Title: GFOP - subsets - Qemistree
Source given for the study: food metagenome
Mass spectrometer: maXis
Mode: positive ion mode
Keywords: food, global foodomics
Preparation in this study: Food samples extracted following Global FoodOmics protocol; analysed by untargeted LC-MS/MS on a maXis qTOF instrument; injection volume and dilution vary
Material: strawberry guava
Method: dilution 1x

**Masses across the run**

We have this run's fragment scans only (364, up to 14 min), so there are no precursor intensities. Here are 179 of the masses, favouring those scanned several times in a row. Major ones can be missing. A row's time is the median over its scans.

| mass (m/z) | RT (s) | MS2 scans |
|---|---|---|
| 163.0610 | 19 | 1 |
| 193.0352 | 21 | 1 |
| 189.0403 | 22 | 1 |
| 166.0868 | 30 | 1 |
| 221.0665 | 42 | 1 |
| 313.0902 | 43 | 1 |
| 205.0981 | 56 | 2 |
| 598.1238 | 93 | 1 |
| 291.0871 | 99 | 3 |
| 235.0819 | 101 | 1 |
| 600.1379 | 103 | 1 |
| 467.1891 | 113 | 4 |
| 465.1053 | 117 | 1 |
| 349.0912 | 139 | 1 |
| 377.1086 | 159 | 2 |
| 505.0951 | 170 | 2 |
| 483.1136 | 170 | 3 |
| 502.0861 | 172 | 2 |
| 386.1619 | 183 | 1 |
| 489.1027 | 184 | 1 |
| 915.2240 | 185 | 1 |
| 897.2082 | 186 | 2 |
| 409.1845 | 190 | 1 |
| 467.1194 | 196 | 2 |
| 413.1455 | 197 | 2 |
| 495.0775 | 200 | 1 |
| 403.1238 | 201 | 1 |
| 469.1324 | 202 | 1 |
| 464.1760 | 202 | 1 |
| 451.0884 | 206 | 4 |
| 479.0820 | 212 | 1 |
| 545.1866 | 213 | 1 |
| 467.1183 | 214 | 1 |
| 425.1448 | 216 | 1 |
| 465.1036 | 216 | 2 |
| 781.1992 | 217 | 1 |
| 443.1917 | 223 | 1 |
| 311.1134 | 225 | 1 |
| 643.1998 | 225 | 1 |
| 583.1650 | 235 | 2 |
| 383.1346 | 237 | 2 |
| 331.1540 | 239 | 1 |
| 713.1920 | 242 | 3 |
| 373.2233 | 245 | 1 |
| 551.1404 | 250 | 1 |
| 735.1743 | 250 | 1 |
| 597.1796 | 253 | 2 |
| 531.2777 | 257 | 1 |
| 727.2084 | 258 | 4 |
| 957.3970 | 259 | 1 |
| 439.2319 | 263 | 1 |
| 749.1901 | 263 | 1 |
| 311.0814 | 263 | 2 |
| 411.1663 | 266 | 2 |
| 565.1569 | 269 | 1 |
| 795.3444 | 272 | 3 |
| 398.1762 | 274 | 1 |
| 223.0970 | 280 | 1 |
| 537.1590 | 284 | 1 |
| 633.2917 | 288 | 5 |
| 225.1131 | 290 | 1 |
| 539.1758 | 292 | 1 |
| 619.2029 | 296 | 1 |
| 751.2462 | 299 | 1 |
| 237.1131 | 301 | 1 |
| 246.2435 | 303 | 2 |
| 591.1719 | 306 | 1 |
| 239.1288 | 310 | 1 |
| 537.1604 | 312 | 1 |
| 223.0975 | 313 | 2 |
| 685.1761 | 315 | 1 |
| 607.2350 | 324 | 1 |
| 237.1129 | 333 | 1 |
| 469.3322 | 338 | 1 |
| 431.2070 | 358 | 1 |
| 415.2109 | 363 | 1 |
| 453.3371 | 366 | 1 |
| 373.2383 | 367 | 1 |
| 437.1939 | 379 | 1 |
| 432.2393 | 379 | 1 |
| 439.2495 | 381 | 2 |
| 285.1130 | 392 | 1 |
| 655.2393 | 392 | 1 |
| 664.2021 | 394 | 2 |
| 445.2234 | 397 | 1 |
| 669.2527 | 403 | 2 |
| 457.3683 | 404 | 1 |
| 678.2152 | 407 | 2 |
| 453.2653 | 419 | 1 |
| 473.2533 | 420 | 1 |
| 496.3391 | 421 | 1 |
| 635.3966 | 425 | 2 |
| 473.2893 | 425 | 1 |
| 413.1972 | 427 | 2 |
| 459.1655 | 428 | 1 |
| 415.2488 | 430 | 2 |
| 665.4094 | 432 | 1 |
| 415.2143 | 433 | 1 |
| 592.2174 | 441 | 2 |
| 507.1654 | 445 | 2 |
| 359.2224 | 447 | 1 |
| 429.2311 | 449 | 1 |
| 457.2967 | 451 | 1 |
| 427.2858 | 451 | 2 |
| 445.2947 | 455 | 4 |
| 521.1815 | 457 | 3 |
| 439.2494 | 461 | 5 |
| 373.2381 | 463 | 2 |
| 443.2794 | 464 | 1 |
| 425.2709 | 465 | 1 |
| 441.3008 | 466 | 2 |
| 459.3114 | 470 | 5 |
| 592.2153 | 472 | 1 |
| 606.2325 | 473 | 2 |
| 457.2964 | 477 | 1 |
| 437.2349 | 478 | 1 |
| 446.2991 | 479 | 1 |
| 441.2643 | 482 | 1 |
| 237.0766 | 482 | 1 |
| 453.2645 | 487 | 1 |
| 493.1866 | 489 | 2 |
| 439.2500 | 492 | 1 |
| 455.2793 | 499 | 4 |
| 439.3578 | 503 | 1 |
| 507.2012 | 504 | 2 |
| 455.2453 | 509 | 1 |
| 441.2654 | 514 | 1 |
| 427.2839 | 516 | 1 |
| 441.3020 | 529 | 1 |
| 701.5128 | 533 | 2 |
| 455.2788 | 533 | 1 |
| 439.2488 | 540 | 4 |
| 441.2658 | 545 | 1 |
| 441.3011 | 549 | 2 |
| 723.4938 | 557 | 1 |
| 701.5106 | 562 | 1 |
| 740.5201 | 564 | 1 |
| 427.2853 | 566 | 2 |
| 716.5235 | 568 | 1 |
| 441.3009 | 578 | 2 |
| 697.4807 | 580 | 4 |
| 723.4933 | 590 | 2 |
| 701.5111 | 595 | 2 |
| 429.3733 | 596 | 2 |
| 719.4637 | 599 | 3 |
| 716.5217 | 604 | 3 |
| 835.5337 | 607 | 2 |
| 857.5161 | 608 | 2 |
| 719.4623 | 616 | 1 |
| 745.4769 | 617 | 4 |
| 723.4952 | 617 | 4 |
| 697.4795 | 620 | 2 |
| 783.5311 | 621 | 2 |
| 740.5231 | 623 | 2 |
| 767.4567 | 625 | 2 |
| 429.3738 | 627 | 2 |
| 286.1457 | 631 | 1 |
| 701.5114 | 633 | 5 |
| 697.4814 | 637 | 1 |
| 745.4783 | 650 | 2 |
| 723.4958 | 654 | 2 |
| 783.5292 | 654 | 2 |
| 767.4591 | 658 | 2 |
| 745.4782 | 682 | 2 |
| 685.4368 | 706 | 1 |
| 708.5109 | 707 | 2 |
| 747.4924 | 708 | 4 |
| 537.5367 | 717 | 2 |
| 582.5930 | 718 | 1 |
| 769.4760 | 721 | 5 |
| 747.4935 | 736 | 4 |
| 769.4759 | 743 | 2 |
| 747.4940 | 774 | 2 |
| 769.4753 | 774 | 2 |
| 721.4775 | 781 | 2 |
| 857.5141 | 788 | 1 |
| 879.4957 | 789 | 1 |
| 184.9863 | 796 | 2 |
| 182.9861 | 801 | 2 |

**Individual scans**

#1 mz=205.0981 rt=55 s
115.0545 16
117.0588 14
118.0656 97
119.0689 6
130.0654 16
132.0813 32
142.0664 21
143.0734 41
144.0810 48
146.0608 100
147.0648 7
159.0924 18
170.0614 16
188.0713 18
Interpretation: Tryptophan, C11H12N2O2, [M+H]+, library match (level 2). SMILES NC(Cc1c[nH]c2ccccc12)C(=O)O. Belongs to Organoheterocyclic compounds > Indoles and derivatives.
Assigned peaks:
  115.0545 C9H7+ (C2H6N2O2 lost)
  117.0588 C8H7N+•
  118.0656 C8H8N+ (C3H5NO2 lost)
  130.0654 C9H8N+ indolylmethyl (quinolinium)
  132.0813 C9H10N+ (C2H3NO2 lost)
  142.0664 C10H8N+ (CH5NO2 lost)
  143.0734 C10H9N+•
  144.0810 C10H10N+ (CH3NO2 lost)
  146.0608 C9H8NO+ (C2H5NO lost)
  159.0924 C10H11N2+ tryptophan immonium
  170.0614 C11H8NO+ (H2O + NH3 lost)
  188.0713 C11H10NO2+ (NH3 lost)

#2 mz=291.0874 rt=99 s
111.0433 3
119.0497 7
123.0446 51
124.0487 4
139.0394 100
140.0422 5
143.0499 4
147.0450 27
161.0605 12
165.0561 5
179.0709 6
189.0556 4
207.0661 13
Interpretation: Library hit: epicatechin; C15H14O6; [M+H]+; Oc1cc(O)c2c(c1)OC(c1ccc(O)c(O)c1)C(O)C2. Ambiguous: 3`,4,4`,5,7-Pentahydroxyflavan (Oc1cc(O)c2c(c1)OC(c1ccc(O)c(O)c1)CC2O) fits too.
Assigned peaks:
  119.0497 C8H7O+ (C7H8O5 lost)
  123.0446 C7H7O2+ (C8H8O4 lost)
  139.0394 C7H7O3+ (C8H8O3 lost)
  143.0499 C10H7O+ (C5H8O5 lost)
  147.0450 C9H7O2+ (C6H8O4 lost)
  161.0605 C10H9O2+ (C5H6O4 lost)
  165.0561 C9H9O3+ (C6H6O3 lost)
  179.0709 C10H11O3+ (C5H4O3 lost)
  189.0556 C11H9O3+ (C4H6O3 lost)
  207.0661 C11H11O4+ (C4H4O2 lost)

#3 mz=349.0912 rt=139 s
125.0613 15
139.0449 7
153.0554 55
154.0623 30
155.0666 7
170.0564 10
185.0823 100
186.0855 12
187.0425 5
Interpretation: Tentatively Coumaroyl Hexoside, O=C(C=Cc1ccc(O)cc1)OC1OC(CO)C(O)C(O)C1O or a related isomer (C15H18O8, [M+Na]+). Another ion of the same compound would help confirm this.
Assigned peaks:
  125.0613 C7H9O2+
  153.0554 C8H9O3+ (C7H9NaO5 lost)
  154.0623 C8H10O3+•
  185.0823 C9H13O4+ (C6H5NaO4 lost)

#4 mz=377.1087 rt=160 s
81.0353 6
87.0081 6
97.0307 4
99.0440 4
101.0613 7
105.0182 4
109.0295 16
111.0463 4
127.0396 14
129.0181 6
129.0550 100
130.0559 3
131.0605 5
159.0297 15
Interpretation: Tentatively Furaneol 4-(6-malonylglucoside), CC1=C(OC2OC(COC(=O)CC(=O)O)C(O)C(O)C2O)C(=O)C(C)O1 or a related isomer (C15H20O11, [M+H]+).
Assigned peaks:
  87.0081 C3H3O3+
  99.0440 C5H7O2+
  105.0182 C3H5O4+
  109.0295 C6H5O2+
  127.0396 C6H7O3+
  129.0181 C5H5O4+
  129.0550 C6H9O3+
  159.0297 C6H7O5+

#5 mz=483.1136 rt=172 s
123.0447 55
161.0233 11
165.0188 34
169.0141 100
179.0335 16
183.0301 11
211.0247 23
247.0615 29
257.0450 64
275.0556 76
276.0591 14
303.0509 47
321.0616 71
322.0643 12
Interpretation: Tentatively O=C1c2c(cc(O)c(OC3OC(CO)C(O)C(O)C3O)c2O)OC(c2ccc(O)c(O)c2)C1O or a related isomer (C21H22O13, [M+H]+). Class: Flavonoids.
Assigned peaks:
  123.0447 C7H7O2+
  161.0233 C9H5O3+
  165.0188 C8H5O4+
  169.0141 C7H5O5+
  183.0301 C8H7O5+
  211.0247 C9H7O6+
  247.0615 C13H11O5+
  257.0450 C14H9O5+
  275.0556 C14H11O6+
  303.0509 C15H11O7+ (C6H12O6 lost)
  321.0616 C15H13O8+ (C6H10O5 lost)

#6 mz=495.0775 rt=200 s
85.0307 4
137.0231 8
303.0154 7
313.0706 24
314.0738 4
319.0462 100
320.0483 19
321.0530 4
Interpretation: Tentatively Myricetin 3-glucuronide, O=C(O)C1OC(Oc2c(-c3cc(O)c(O)c(O)c3)oc3cc(O)cc(O)c3c2=O)C(O)C(O)C1O or a related isomer (C21H18O14, [M+H]+). Class: Flavonoids.
Candidates for C21H18O14 [M+H]+, with the chance of each:
  Myricetin 3-glucuronide, O=C(O)C1OC(Oc2c(-c3cc(O)c(O)c(O)c3)oc3cc(O)cc(O)c3c2=O)C(O)C(O)C1O 0.13
  none of these 0.87
Assigned peaks:
  137.0231 C7H5O3+
  313.0706 C17H13O6+ (C4H6O8 lost)
  319.0462 C15H11O8+ (C6H8O6 lost)

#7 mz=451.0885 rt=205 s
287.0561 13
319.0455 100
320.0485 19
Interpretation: Tentatively Myricetin-3-O-xyloside, O=c1c(OC2OCC(O)C(O)C2O)c(-c2cc(O)c(O)c(O)c2)oc2cc(O)cc(O)c12 or a related isomer (C20H18O12, [M+H]+).
Assigned peaks:
  287.0561 C15H11O6+ (C5H8O6 lost)
  319.0455 C15H11O8+ (C5H8O4 lost)

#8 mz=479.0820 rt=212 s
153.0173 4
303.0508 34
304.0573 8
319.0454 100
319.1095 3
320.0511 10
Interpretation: Tentatively Quercetin-3-O-glucuronide, O=C(O)C1OC(Oc2c(-c3ccc(O)c(O)c3)oc3cc(O)cc(O)c3c2=O)C(O)C(O)C1O or a related isomer (C21H18O13, [M+H]+). Class: Flavonoids.
Assigned peaks:
  303.0508 C15H11O7+ (C6H8O6 lost)
  319.0454 C15H11O8+ (C6H8O5 lost)

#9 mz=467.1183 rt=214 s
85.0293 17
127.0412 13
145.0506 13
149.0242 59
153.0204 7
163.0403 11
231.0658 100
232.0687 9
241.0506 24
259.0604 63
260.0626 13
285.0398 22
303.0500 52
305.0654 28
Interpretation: Tentatively Taxifolin 7-glucoside, O=C1c2c(O)cc(OC3OC(CO)C(O)C(O)C3O)cc2OC(c2ccc(O)c(O)c2)C1O or a related isomer (C21H22O12, [M+H]+). Class: Flavonoids.
Assigned peaks:
  85.0293 C4H5O2+
  145.0506 C6H9O4+
  149.0242 C8H5O3+
  163.0403 C9H7O3+
  231.0658 C13H11O4+
  241.0506 C14H9O4+
  259.0604 C14H11O5+
  285.0398 C15H9O6+ (C6H14O6 lost)
  303.0500 C15H11O7+ (C6H12O5 lost)
  305.0654 C15H13O7+ (C6H10O5 lost)

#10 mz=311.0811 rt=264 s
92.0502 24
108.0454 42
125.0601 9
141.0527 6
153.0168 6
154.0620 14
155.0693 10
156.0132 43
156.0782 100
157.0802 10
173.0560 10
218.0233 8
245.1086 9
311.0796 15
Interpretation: Level 2: Sulfadimethoxine | C12H14N4O4S | [M+H]+ | COc1cc(NS(=O)(=O)c2ccc(N)cc2)nc(OC)n1 The isomer Sulfadoxine (COc1ncnc(NS(=O)(=O)c2ccc(N)cc2)c1OC) fits about as well. Belongs to Benzenoids / Benzene and substituted derivatives.
Assigned peaks:
  92.0502 C6H6N+
  108.0454 C6H6NO+
  125.0601 C7H9O2+ (C5H6N4O2S lost)
  154.0620 C6H8N3O2+ (C6H7NO2S lost)
  156.0782 C6H10N3O2+ (C6H5NO2S lost)
  173.0560 C6H9N2O4+ (C6H6N2S lost)
  218.0233 C6H8N3O4S+ (C6H7N lost)
  311.0796 precursor

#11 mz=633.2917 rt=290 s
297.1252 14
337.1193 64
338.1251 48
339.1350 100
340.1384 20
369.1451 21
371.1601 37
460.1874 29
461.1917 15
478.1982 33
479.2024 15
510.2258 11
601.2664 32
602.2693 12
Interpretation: [M+H]+ of C34H40N4O8; best candidate, uncertain: C=CC1=C(C)C(Cc2[nH]c(C3c4[nH]c(CC5NC(=O)C(C)=C5CCO)c(C)c4C(=O)C3C(=O)OC)c(CCC(=O)O)c2C)NC1=O. Class: Tetrapyrroles and derivatives.
Candidates for C34H40N4O8 [M+H]+, with the chance of each:
  C=CC1=C(C)C(Cc2[nH]c(C3c4[nH]c(CC5NC(=O)C(C)=C5CCO)c(C)c4C(=O)C3C(=O)OC)c(CCC(=O)O)c2C)NC1=O 0.66
  none of these 0.34
Assigned peaks:
  297.1252 C17H17N2O3+
  337.1193 C19H17N2O4+
  338.1251 C16H20NO7+
  339.1350 C19H19N2O4+
  369.1451 C20H21N2O5+
  371.1601 C20H23N2O5+
  460.1874 C26H26N3O5+ (C8H15NO3 lost)
  461.1917 C23H29N2O8+ (C11H12N2 lost)
  478.1982 C26H28N3O6+ (C8H13NO2 lost)
  510.2258 C27H32N3O7+ (C7H9NO lost)
  601.2664 C33H37N4O7+ (CH4O lost)

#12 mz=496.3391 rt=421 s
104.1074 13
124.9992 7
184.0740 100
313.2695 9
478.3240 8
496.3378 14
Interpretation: [M+H]+ of LPC 16:0, C24H50NO7P (rule-based lipid annotation).
Assigned peaks:
  104.1074 C5H14NO+
  184.0740 C5H15NO4P+
  496.3378 precursor

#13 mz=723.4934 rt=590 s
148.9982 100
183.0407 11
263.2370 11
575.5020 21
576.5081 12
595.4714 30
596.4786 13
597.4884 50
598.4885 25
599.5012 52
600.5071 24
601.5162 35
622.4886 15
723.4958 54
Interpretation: Tentatively CCCCCC=CCC=CCCCCCCCC(=O)OCC(COP(=O)(O)OCC)OC(=O)CCCCCCCCCCCCCCC or a related isomer (C39H73O8P, [M+Na]+). Class: Glycerophospholipids. Another ion of the same compound would help confirm this.
Assigned peaks:
  148.9982 C2H7NaO4P+
  575.5020 C35H68NaO4+ (C4H5O4P lost)
  599.5012 C37H68NaO4+ (C2H5O4P lost)
  601.5162 C37H70NaO4+ (C2H3O4P lost)
  723.4958 precursor

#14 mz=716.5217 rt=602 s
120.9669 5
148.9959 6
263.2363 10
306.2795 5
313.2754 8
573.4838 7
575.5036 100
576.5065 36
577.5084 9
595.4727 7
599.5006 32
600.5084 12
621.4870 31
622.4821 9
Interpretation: Lipid: PE 34:2 (C39H74NO8P, [M+H]+). Sum composition; the individual chains are not resolved.
Assigned peaks:
  306.2795 C20H36NO+
  313.2754 C19H37O3+
  575.5036 C37H67O4+ (C2H8NO4P lost)
  595.4727 C32H68O7P+ (C7H7NO lost)
  621.4870 C34H70O7P+ (C5H5NO lost)
  622.4821 C33H69NO7P+ (C6H6O lost)

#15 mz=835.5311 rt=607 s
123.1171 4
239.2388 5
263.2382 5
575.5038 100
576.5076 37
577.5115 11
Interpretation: Tentatively the lipid PI 34:2 (C43H79O13P, [M+H]+).
Assigned peaks:
  239.2388 C16H31O+
  263.2382 C18H31O+
  575.5038 C37H67O4+

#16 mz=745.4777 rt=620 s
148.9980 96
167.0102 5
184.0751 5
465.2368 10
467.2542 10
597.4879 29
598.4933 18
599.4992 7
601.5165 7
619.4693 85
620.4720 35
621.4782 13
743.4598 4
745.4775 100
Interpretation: Ion C41H71NaO8P+, likely [M+Na]+ of C41H71O8P; structure open. Class: Glycerophospholipids.
Assigned peaks:
  148.9980 C2H7NaO4P+
  467.2542 C23H41NaO6P+
  745.4775 precursor

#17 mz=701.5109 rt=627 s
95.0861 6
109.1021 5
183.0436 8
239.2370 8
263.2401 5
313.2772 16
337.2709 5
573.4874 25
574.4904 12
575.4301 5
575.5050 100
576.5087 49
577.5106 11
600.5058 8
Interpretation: Tentatively 1-palmitoyl-2-linoleoyl-glycero-3-phosphoethanol, CCCCCC=CCC=CCCCCCCCC(=O)OC(COC(=O)CCCCCCCCCCCCCCC)COP(=O)(O)OCC or a related isomer (C39H73O8P, [M+H]+).
Assigned peaks:
  95.0861 C7H11+
  109.1021 C8H13+
  239.2370 C16H31O+
  573.4874 C37H65O4+
  575.5050 C37H67O4+ (C2H7O4P lost)

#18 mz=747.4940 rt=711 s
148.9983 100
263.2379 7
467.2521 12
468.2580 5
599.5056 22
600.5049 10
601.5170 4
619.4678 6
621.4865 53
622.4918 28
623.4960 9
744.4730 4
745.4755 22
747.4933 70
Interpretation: Tentatively CCCCCC=CCC=CCCCCCCCC(=O)OCC(COP(=O)(O)OCC)OC(=O)CCCCCCCC=CCC=CCCCCC or a related isomer (C41H73O8P, [M+Na]+). Class: Glycerophospholipids.
Assigned peaks:
  148.9983 C2H7NaO4P+
  263.2379 C18H31O+
  601.5170 C37H70NaO4+ (C4H3O4P lost)
  747.4933 precursor

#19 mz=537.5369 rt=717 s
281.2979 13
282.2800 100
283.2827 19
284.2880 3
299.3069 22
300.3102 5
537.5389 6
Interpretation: Tentatively N-[2-(hexadecanoylamino)ethyl]hexadecanamide, CCCCCCCCCCCCCCCC(=O)NCCNC(=O)CCCCCCCCCCCCCCC or a related isomer (C34H68N2O2, [M+H]+). Class: Fatty Acyls.
Assigned peaks:
  281.2979 C18H37N2+
  282.2800 C18H36NO+
  299.3069 C18H39N2O+
  537.5389 precursor

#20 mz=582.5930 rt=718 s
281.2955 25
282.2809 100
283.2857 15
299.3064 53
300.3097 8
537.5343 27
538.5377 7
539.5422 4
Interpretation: [M+NH4]+ of C36H72N2O2; probably N-[2-(hexadecanoylamino)ethyl]octadecanamide, CCCCCCCCCCCCCCCCCC(=O)NCCNC(=O)CCCCCCCCCCCCCCC or a near isomer.
Assigned peaks:
  281.2955 C18H37N2+
  282.2809 C18H36NO+
  299.3064 C18H39N2O+

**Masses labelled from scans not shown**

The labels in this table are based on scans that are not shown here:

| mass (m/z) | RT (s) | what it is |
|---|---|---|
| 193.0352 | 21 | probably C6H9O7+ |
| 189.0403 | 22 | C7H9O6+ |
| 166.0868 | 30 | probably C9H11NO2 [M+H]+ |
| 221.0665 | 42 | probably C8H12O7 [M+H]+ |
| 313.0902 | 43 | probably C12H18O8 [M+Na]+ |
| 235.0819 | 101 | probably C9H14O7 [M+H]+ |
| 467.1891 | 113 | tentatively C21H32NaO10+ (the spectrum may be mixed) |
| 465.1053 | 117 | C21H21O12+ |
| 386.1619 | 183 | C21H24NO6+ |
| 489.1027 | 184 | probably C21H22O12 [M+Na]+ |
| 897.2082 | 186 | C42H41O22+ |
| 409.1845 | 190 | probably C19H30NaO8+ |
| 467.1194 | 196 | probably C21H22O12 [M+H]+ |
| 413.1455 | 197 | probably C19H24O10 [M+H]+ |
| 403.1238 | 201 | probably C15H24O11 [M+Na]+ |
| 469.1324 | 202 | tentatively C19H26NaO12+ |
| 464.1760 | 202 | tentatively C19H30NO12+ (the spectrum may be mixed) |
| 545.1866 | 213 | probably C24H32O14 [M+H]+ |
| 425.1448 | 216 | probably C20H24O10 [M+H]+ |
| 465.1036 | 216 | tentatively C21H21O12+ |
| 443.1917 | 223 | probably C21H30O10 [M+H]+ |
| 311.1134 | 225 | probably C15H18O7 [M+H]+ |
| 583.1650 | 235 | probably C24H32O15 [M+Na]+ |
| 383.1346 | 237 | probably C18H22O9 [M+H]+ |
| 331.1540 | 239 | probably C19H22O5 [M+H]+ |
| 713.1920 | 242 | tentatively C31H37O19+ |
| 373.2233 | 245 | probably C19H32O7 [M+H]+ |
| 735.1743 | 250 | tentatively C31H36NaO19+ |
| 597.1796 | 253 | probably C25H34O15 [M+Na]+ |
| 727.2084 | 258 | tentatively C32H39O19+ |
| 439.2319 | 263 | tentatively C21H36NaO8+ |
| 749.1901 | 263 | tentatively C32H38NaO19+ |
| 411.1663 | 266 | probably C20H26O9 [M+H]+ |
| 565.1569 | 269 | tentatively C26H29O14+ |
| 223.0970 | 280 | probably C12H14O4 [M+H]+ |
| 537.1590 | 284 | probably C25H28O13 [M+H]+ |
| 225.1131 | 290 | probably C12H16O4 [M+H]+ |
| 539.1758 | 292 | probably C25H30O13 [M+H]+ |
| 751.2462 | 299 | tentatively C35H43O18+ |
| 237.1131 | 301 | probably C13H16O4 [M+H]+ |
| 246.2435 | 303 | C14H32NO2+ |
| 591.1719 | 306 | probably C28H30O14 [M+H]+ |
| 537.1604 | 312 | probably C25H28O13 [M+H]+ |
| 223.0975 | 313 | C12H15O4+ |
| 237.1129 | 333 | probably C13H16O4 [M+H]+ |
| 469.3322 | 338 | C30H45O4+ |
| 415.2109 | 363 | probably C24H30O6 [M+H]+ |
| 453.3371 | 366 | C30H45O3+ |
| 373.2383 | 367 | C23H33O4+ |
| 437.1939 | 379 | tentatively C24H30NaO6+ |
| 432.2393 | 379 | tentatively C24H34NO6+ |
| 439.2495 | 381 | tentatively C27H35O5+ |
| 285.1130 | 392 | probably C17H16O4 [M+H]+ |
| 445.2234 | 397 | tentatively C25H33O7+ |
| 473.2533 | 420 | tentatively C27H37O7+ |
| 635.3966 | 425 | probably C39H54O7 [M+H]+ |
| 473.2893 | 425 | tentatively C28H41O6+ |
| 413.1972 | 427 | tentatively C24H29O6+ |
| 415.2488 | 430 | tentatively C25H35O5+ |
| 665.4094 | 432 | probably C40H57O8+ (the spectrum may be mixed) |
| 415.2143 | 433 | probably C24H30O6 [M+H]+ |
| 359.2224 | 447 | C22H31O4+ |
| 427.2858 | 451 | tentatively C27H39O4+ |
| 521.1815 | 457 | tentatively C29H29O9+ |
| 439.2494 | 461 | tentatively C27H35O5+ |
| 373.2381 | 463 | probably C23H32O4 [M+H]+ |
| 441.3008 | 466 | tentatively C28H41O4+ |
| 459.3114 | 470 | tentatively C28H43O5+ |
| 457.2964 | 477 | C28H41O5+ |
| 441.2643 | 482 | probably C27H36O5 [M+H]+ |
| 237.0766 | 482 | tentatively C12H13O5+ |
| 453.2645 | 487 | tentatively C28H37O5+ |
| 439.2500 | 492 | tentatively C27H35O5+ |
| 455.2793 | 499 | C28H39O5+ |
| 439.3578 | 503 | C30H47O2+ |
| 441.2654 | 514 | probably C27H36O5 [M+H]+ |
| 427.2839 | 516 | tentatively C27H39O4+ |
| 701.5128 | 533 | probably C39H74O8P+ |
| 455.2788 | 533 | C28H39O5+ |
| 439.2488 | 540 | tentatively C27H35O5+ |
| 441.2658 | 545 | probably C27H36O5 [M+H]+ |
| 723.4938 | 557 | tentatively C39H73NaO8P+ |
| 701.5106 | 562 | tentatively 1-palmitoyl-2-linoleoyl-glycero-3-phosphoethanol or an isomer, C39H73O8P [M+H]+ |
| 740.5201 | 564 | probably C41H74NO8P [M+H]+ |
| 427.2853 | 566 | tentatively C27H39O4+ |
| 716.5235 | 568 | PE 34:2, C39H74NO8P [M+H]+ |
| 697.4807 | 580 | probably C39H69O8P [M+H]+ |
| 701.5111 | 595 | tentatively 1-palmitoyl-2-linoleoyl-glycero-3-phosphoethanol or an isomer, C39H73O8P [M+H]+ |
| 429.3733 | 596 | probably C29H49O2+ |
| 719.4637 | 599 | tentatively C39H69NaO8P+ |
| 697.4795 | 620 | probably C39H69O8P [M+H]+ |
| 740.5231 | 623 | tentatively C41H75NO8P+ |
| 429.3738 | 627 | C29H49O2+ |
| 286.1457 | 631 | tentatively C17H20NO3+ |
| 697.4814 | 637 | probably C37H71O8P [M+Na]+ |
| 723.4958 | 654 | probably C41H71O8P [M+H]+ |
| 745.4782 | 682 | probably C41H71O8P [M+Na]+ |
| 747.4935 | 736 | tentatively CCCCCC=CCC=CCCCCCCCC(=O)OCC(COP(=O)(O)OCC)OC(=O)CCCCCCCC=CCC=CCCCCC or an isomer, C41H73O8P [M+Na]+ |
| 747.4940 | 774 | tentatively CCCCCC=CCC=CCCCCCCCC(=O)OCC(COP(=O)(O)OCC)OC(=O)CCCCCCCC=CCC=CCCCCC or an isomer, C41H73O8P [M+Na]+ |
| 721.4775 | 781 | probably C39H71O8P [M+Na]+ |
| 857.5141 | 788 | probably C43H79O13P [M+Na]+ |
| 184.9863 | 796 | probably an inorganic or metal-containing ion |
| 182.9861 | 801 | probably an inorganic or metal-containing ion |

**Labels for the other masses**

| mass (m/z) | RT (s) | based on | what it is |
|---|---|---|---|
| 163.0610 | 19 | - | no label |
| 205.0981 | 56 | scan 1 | putatively Tryptophan, C11H12N2O2 [M+H]+ |
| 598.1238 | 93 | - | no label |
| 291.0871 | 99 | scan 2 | putatively epicatechin or an isomer, C15H14O6 [M+H]+ |
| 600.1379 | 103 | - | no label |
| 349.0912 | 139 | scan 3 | tentatively Coumaroyl Hexoside or an isomer, C15H18O8 [M+Na]+ |
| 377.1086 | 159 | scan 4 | tentatively Furaneol 4-(6-malonylglucoside) or an isomer, C15H20O11 [M+H]+ |
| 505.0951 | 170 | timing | probably [M+Na]+ of the molecule that gives 483.1136 (C21H22O13) |
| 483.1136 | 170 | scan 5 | tentatively O=C1c2c(cc(O)c(OC3OC(CO)C(O)C(O)C3O)c2O)OC(c2ccc(O)c(O)c2)C1O or an isomer, C21H22O13 [M+H]+ |
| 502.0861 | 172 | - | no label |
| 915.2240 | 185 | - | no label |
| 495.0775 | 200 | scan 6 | tentatively Myricetin 3-glucuronide or an isomer, C21H18O14 [M+H]+ |
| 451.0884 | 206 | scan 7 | tentatively Myricetin-3-O-xyloside or an isomer, C20H18O12 [M+H]+ |
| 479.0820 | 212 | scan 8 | tentatively Quercetin-3-O-glucuronide or an isomer, C21H18O13 [M+H]+ |
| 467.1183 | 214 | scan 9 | tentatively Taxifolin 7-glucoside or an isomer, C21H22O12 [M+H]+ |
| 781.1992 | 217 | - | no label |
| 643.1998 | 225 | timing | probably [2M+Na]+ of the molecule that gives 311.1134 (C15H18O7) |
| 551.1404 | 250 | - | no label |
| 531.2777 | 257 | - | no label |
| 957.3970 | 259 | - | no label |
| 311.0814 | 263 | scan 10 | putatively Sulfadimethoxine or an isomer, C12H14N4O4S [M+H]+, often an added standard |
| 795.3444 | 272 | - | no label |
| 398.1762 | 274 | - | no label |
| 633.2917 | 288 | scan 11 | tentatively C=CC1=C(C)C(Cc2[nH]c(C3c4[nH]c(CC5NC(=O)C(C)=C5CCO)c(C)c4C(=O)C3C(=O)OC)c(CCC(=O)O)c2C)NC1=O, C34H40N4O8 [M+H]+ |
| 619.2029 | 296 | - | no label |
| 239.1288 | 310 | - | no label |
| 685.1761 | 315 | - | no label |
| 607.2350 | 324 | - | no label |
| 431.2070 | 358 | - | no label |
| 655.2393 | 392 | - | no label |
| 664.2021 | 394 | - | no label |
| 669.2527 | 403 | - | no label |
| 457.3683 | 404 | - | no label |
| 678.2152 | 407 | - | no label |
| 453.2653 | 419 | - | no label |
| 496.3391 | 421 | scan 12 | LPC 16:0, C24H50NO7P [M+H]+ |
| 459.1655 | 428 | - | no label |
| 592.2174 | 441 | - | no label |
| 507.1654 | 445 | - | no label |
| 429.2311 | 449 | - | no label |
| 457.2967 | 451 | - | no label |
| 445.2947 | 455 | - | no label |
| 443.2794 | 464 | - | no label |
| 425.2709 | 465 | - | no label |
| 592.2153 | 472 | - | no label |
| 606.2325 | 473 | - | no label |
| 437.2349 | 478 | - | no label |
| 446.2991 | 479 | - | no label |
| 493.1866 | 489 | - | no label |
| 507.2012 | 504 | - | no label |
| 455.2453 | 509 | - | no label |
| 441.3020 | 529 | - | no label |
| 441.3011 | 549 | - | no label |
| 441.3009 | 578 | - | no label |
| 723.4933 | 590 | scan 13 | tentatively CCCCCC=CCC=CCCCCCCCC(=O)OCC(COP(=O)(O)OCC)OC(=O)CCCCCCCCCCCCCCC or an isomer, C39H73O8P [M+Na]+ |
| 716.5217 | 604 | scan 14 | PE 34:2, C39H74NO8P [M+H]+ |
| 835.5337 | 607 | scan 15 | tentatively PI 34:2, C43H79O13P [M+H]+ |
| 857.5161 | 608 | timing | probably [M+Na]+ of the molecule that gives 835.5337 (tentatively PI 34:2) |
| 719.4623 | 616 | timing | probably [M+Na]+ of the molecule that gives 697.4795 (C39H69O8P) |
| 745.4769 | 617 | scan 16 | probably C41H71O8P [M+Na]+ |
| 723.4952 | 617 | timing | probably [M+H]+ of the molecule that gives 745.4769 (C41H71O8P) |
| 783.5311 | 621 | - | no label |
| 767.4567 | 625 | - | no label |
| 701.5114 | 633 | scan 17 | tentatively 1-palmitoyl-2-linoleoyl-glycero-3-phosphoethanol or an isomer, C39H73O8P [M+H]+ |
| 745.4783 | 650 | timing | probably [M+Na]+ of the molecule that gives 723.4958 (C41H71O8P) |
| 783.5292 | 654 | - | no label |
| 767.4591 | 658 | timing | probably [M+2Na-H]+ of the molecule that gives 723.4958 (C41H71O8P) |
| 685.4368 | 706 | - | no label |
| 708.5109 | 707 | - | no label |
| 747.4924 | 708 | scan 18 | tentatively CCCCCC=CCC=CCCCCCCCC(=O)OCC(COP(=O)(O)OCC)OC(=O)CCCCCCCC=CCC=CCCCCC or an isomer, C41H73O8P [M+Na]+ |
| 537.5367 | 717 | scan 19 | tentatively N-[2-(hexadecanoylamino)ethyl]hexadecanamide or an isomer, C34H68N2O2 [M+H]+, usually a lab contaminant |
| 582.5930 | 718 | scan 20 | likely N-[2-(hexadecanoylamino)ethyl]octadecanamide or an isomer, C36H72N2O2 [M+NH4]+, usually a lab contaminant |
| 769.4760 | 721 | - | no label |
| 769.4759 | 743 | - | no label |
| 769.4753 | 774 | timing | probably [M+2Na-H]+ of the molecule that gives 747.4940 (C41H73O8P) |
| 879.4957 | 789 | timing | probably [M+2Na-H]+ of the molecule that gives 857.5141 (C43H79O13P) |

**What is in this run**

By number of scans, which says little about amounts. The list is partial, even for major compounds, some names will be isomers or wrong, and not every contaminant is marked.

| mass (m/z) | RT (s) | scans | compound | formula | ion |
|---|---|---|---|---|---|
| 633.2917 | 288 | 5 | tentatively C=CC1=C(C)C(Cc2[nH]c(C3c4[nH]c(CC5NC(=O)C(C)=C5CCO)c(C)c4C(=O)C3C(=O)OC)c(CCC(=O)O)c2C)NC1=O | C34H40N4O8 | [M+H]+ |
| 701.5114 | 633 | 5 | tentatively 1-palmitoyl-2-linoleoyl-glycero-3-phosphoethanol or an isomer | C39H73O8P | [M+H]+ |
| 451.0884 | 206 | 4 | tentatively Myricetin-3-O-xyloside or an isomer | C20H18O12 | [M+H]+ |
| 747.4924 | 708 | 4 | tentatively CCCCCC=CCC=CCCCCCCCC(=O)OCC(COP(=O)(O)OCC)OC(=O)CCCCCCCC=CCC=CCCCCC or an isomer | C41H73O8P | [M+Na]+ |
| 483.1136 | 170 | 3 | tentatively O=C1c2c(cc(O)c(OC3OC(CO)C(O)C(O)C3O)c2O)OC(c2ccc(O)c(O)c2)C1O or an isomer | C21H22O13 | [M+H]+ |
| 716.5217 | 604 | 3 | PE 34:2 | C39H74NO8P | [M+H]+ |
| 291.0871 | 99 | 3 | putatively epicatechin or an isomer | C15H14O6 | [M+H]+ |
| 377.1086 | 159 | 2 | tentatively Furaneol 4-(6-malonylglucoside) or an isomer | C15H20O11 | [M+H]+ |
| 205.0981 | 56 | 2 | putatively Tryptophan | C11H12N2O2 | [M+H]+ |
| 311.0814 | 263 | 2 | putatively Sulfadimethoxine or an isomer, often an added standard | C12H14N4O4S | [M+H]+ |
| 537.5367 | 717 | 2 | tentatively N-[2-(hexadecanoylamino)ethyl]hexadecanamide or an isomer, usually a lab contaminant | C34H68N2O2 | [M+H]+ |
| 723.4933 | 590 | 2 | tentatively CCCCCC=CCC=CCCCCCCCC(=O)OCC(COP(=O)(O)OCC)OC(=O)CCCCCCCCCCCCCCC or an isomer | C39H73O8P | [M+Na]+ |
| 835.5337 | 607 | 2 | tentatively PI 34:2 | C43H79O13P | [M+H]+ |
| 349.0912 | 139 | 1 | tentatively Coumaroyl Hexoside or an isomer | C15H18O8 | [M+Na]+ |
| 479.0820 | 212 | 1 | tentatively Quercetin-3-O-glucuronide or an isomer | C21H18O13 | [M+H]+ |
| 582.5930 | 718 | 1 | likely N-[2-(hexadecanoylamino)ethyl]octadecanamide or an isomer, usually a lab contaminant | C36H72N2O2 | [M+NH4]+ |
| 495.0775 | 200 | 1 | tentatively Myricetin 3-glucuronide or an isomer | C21H18O14 | [M+H]+ |
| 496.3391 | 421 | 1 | LPC 16:0 | C24H50NO7P | [M+H]+ |
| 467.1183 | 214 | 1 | tentatively Taxifolin 7-glucoside or an isomer | C21H22O12 | [M+H]+ |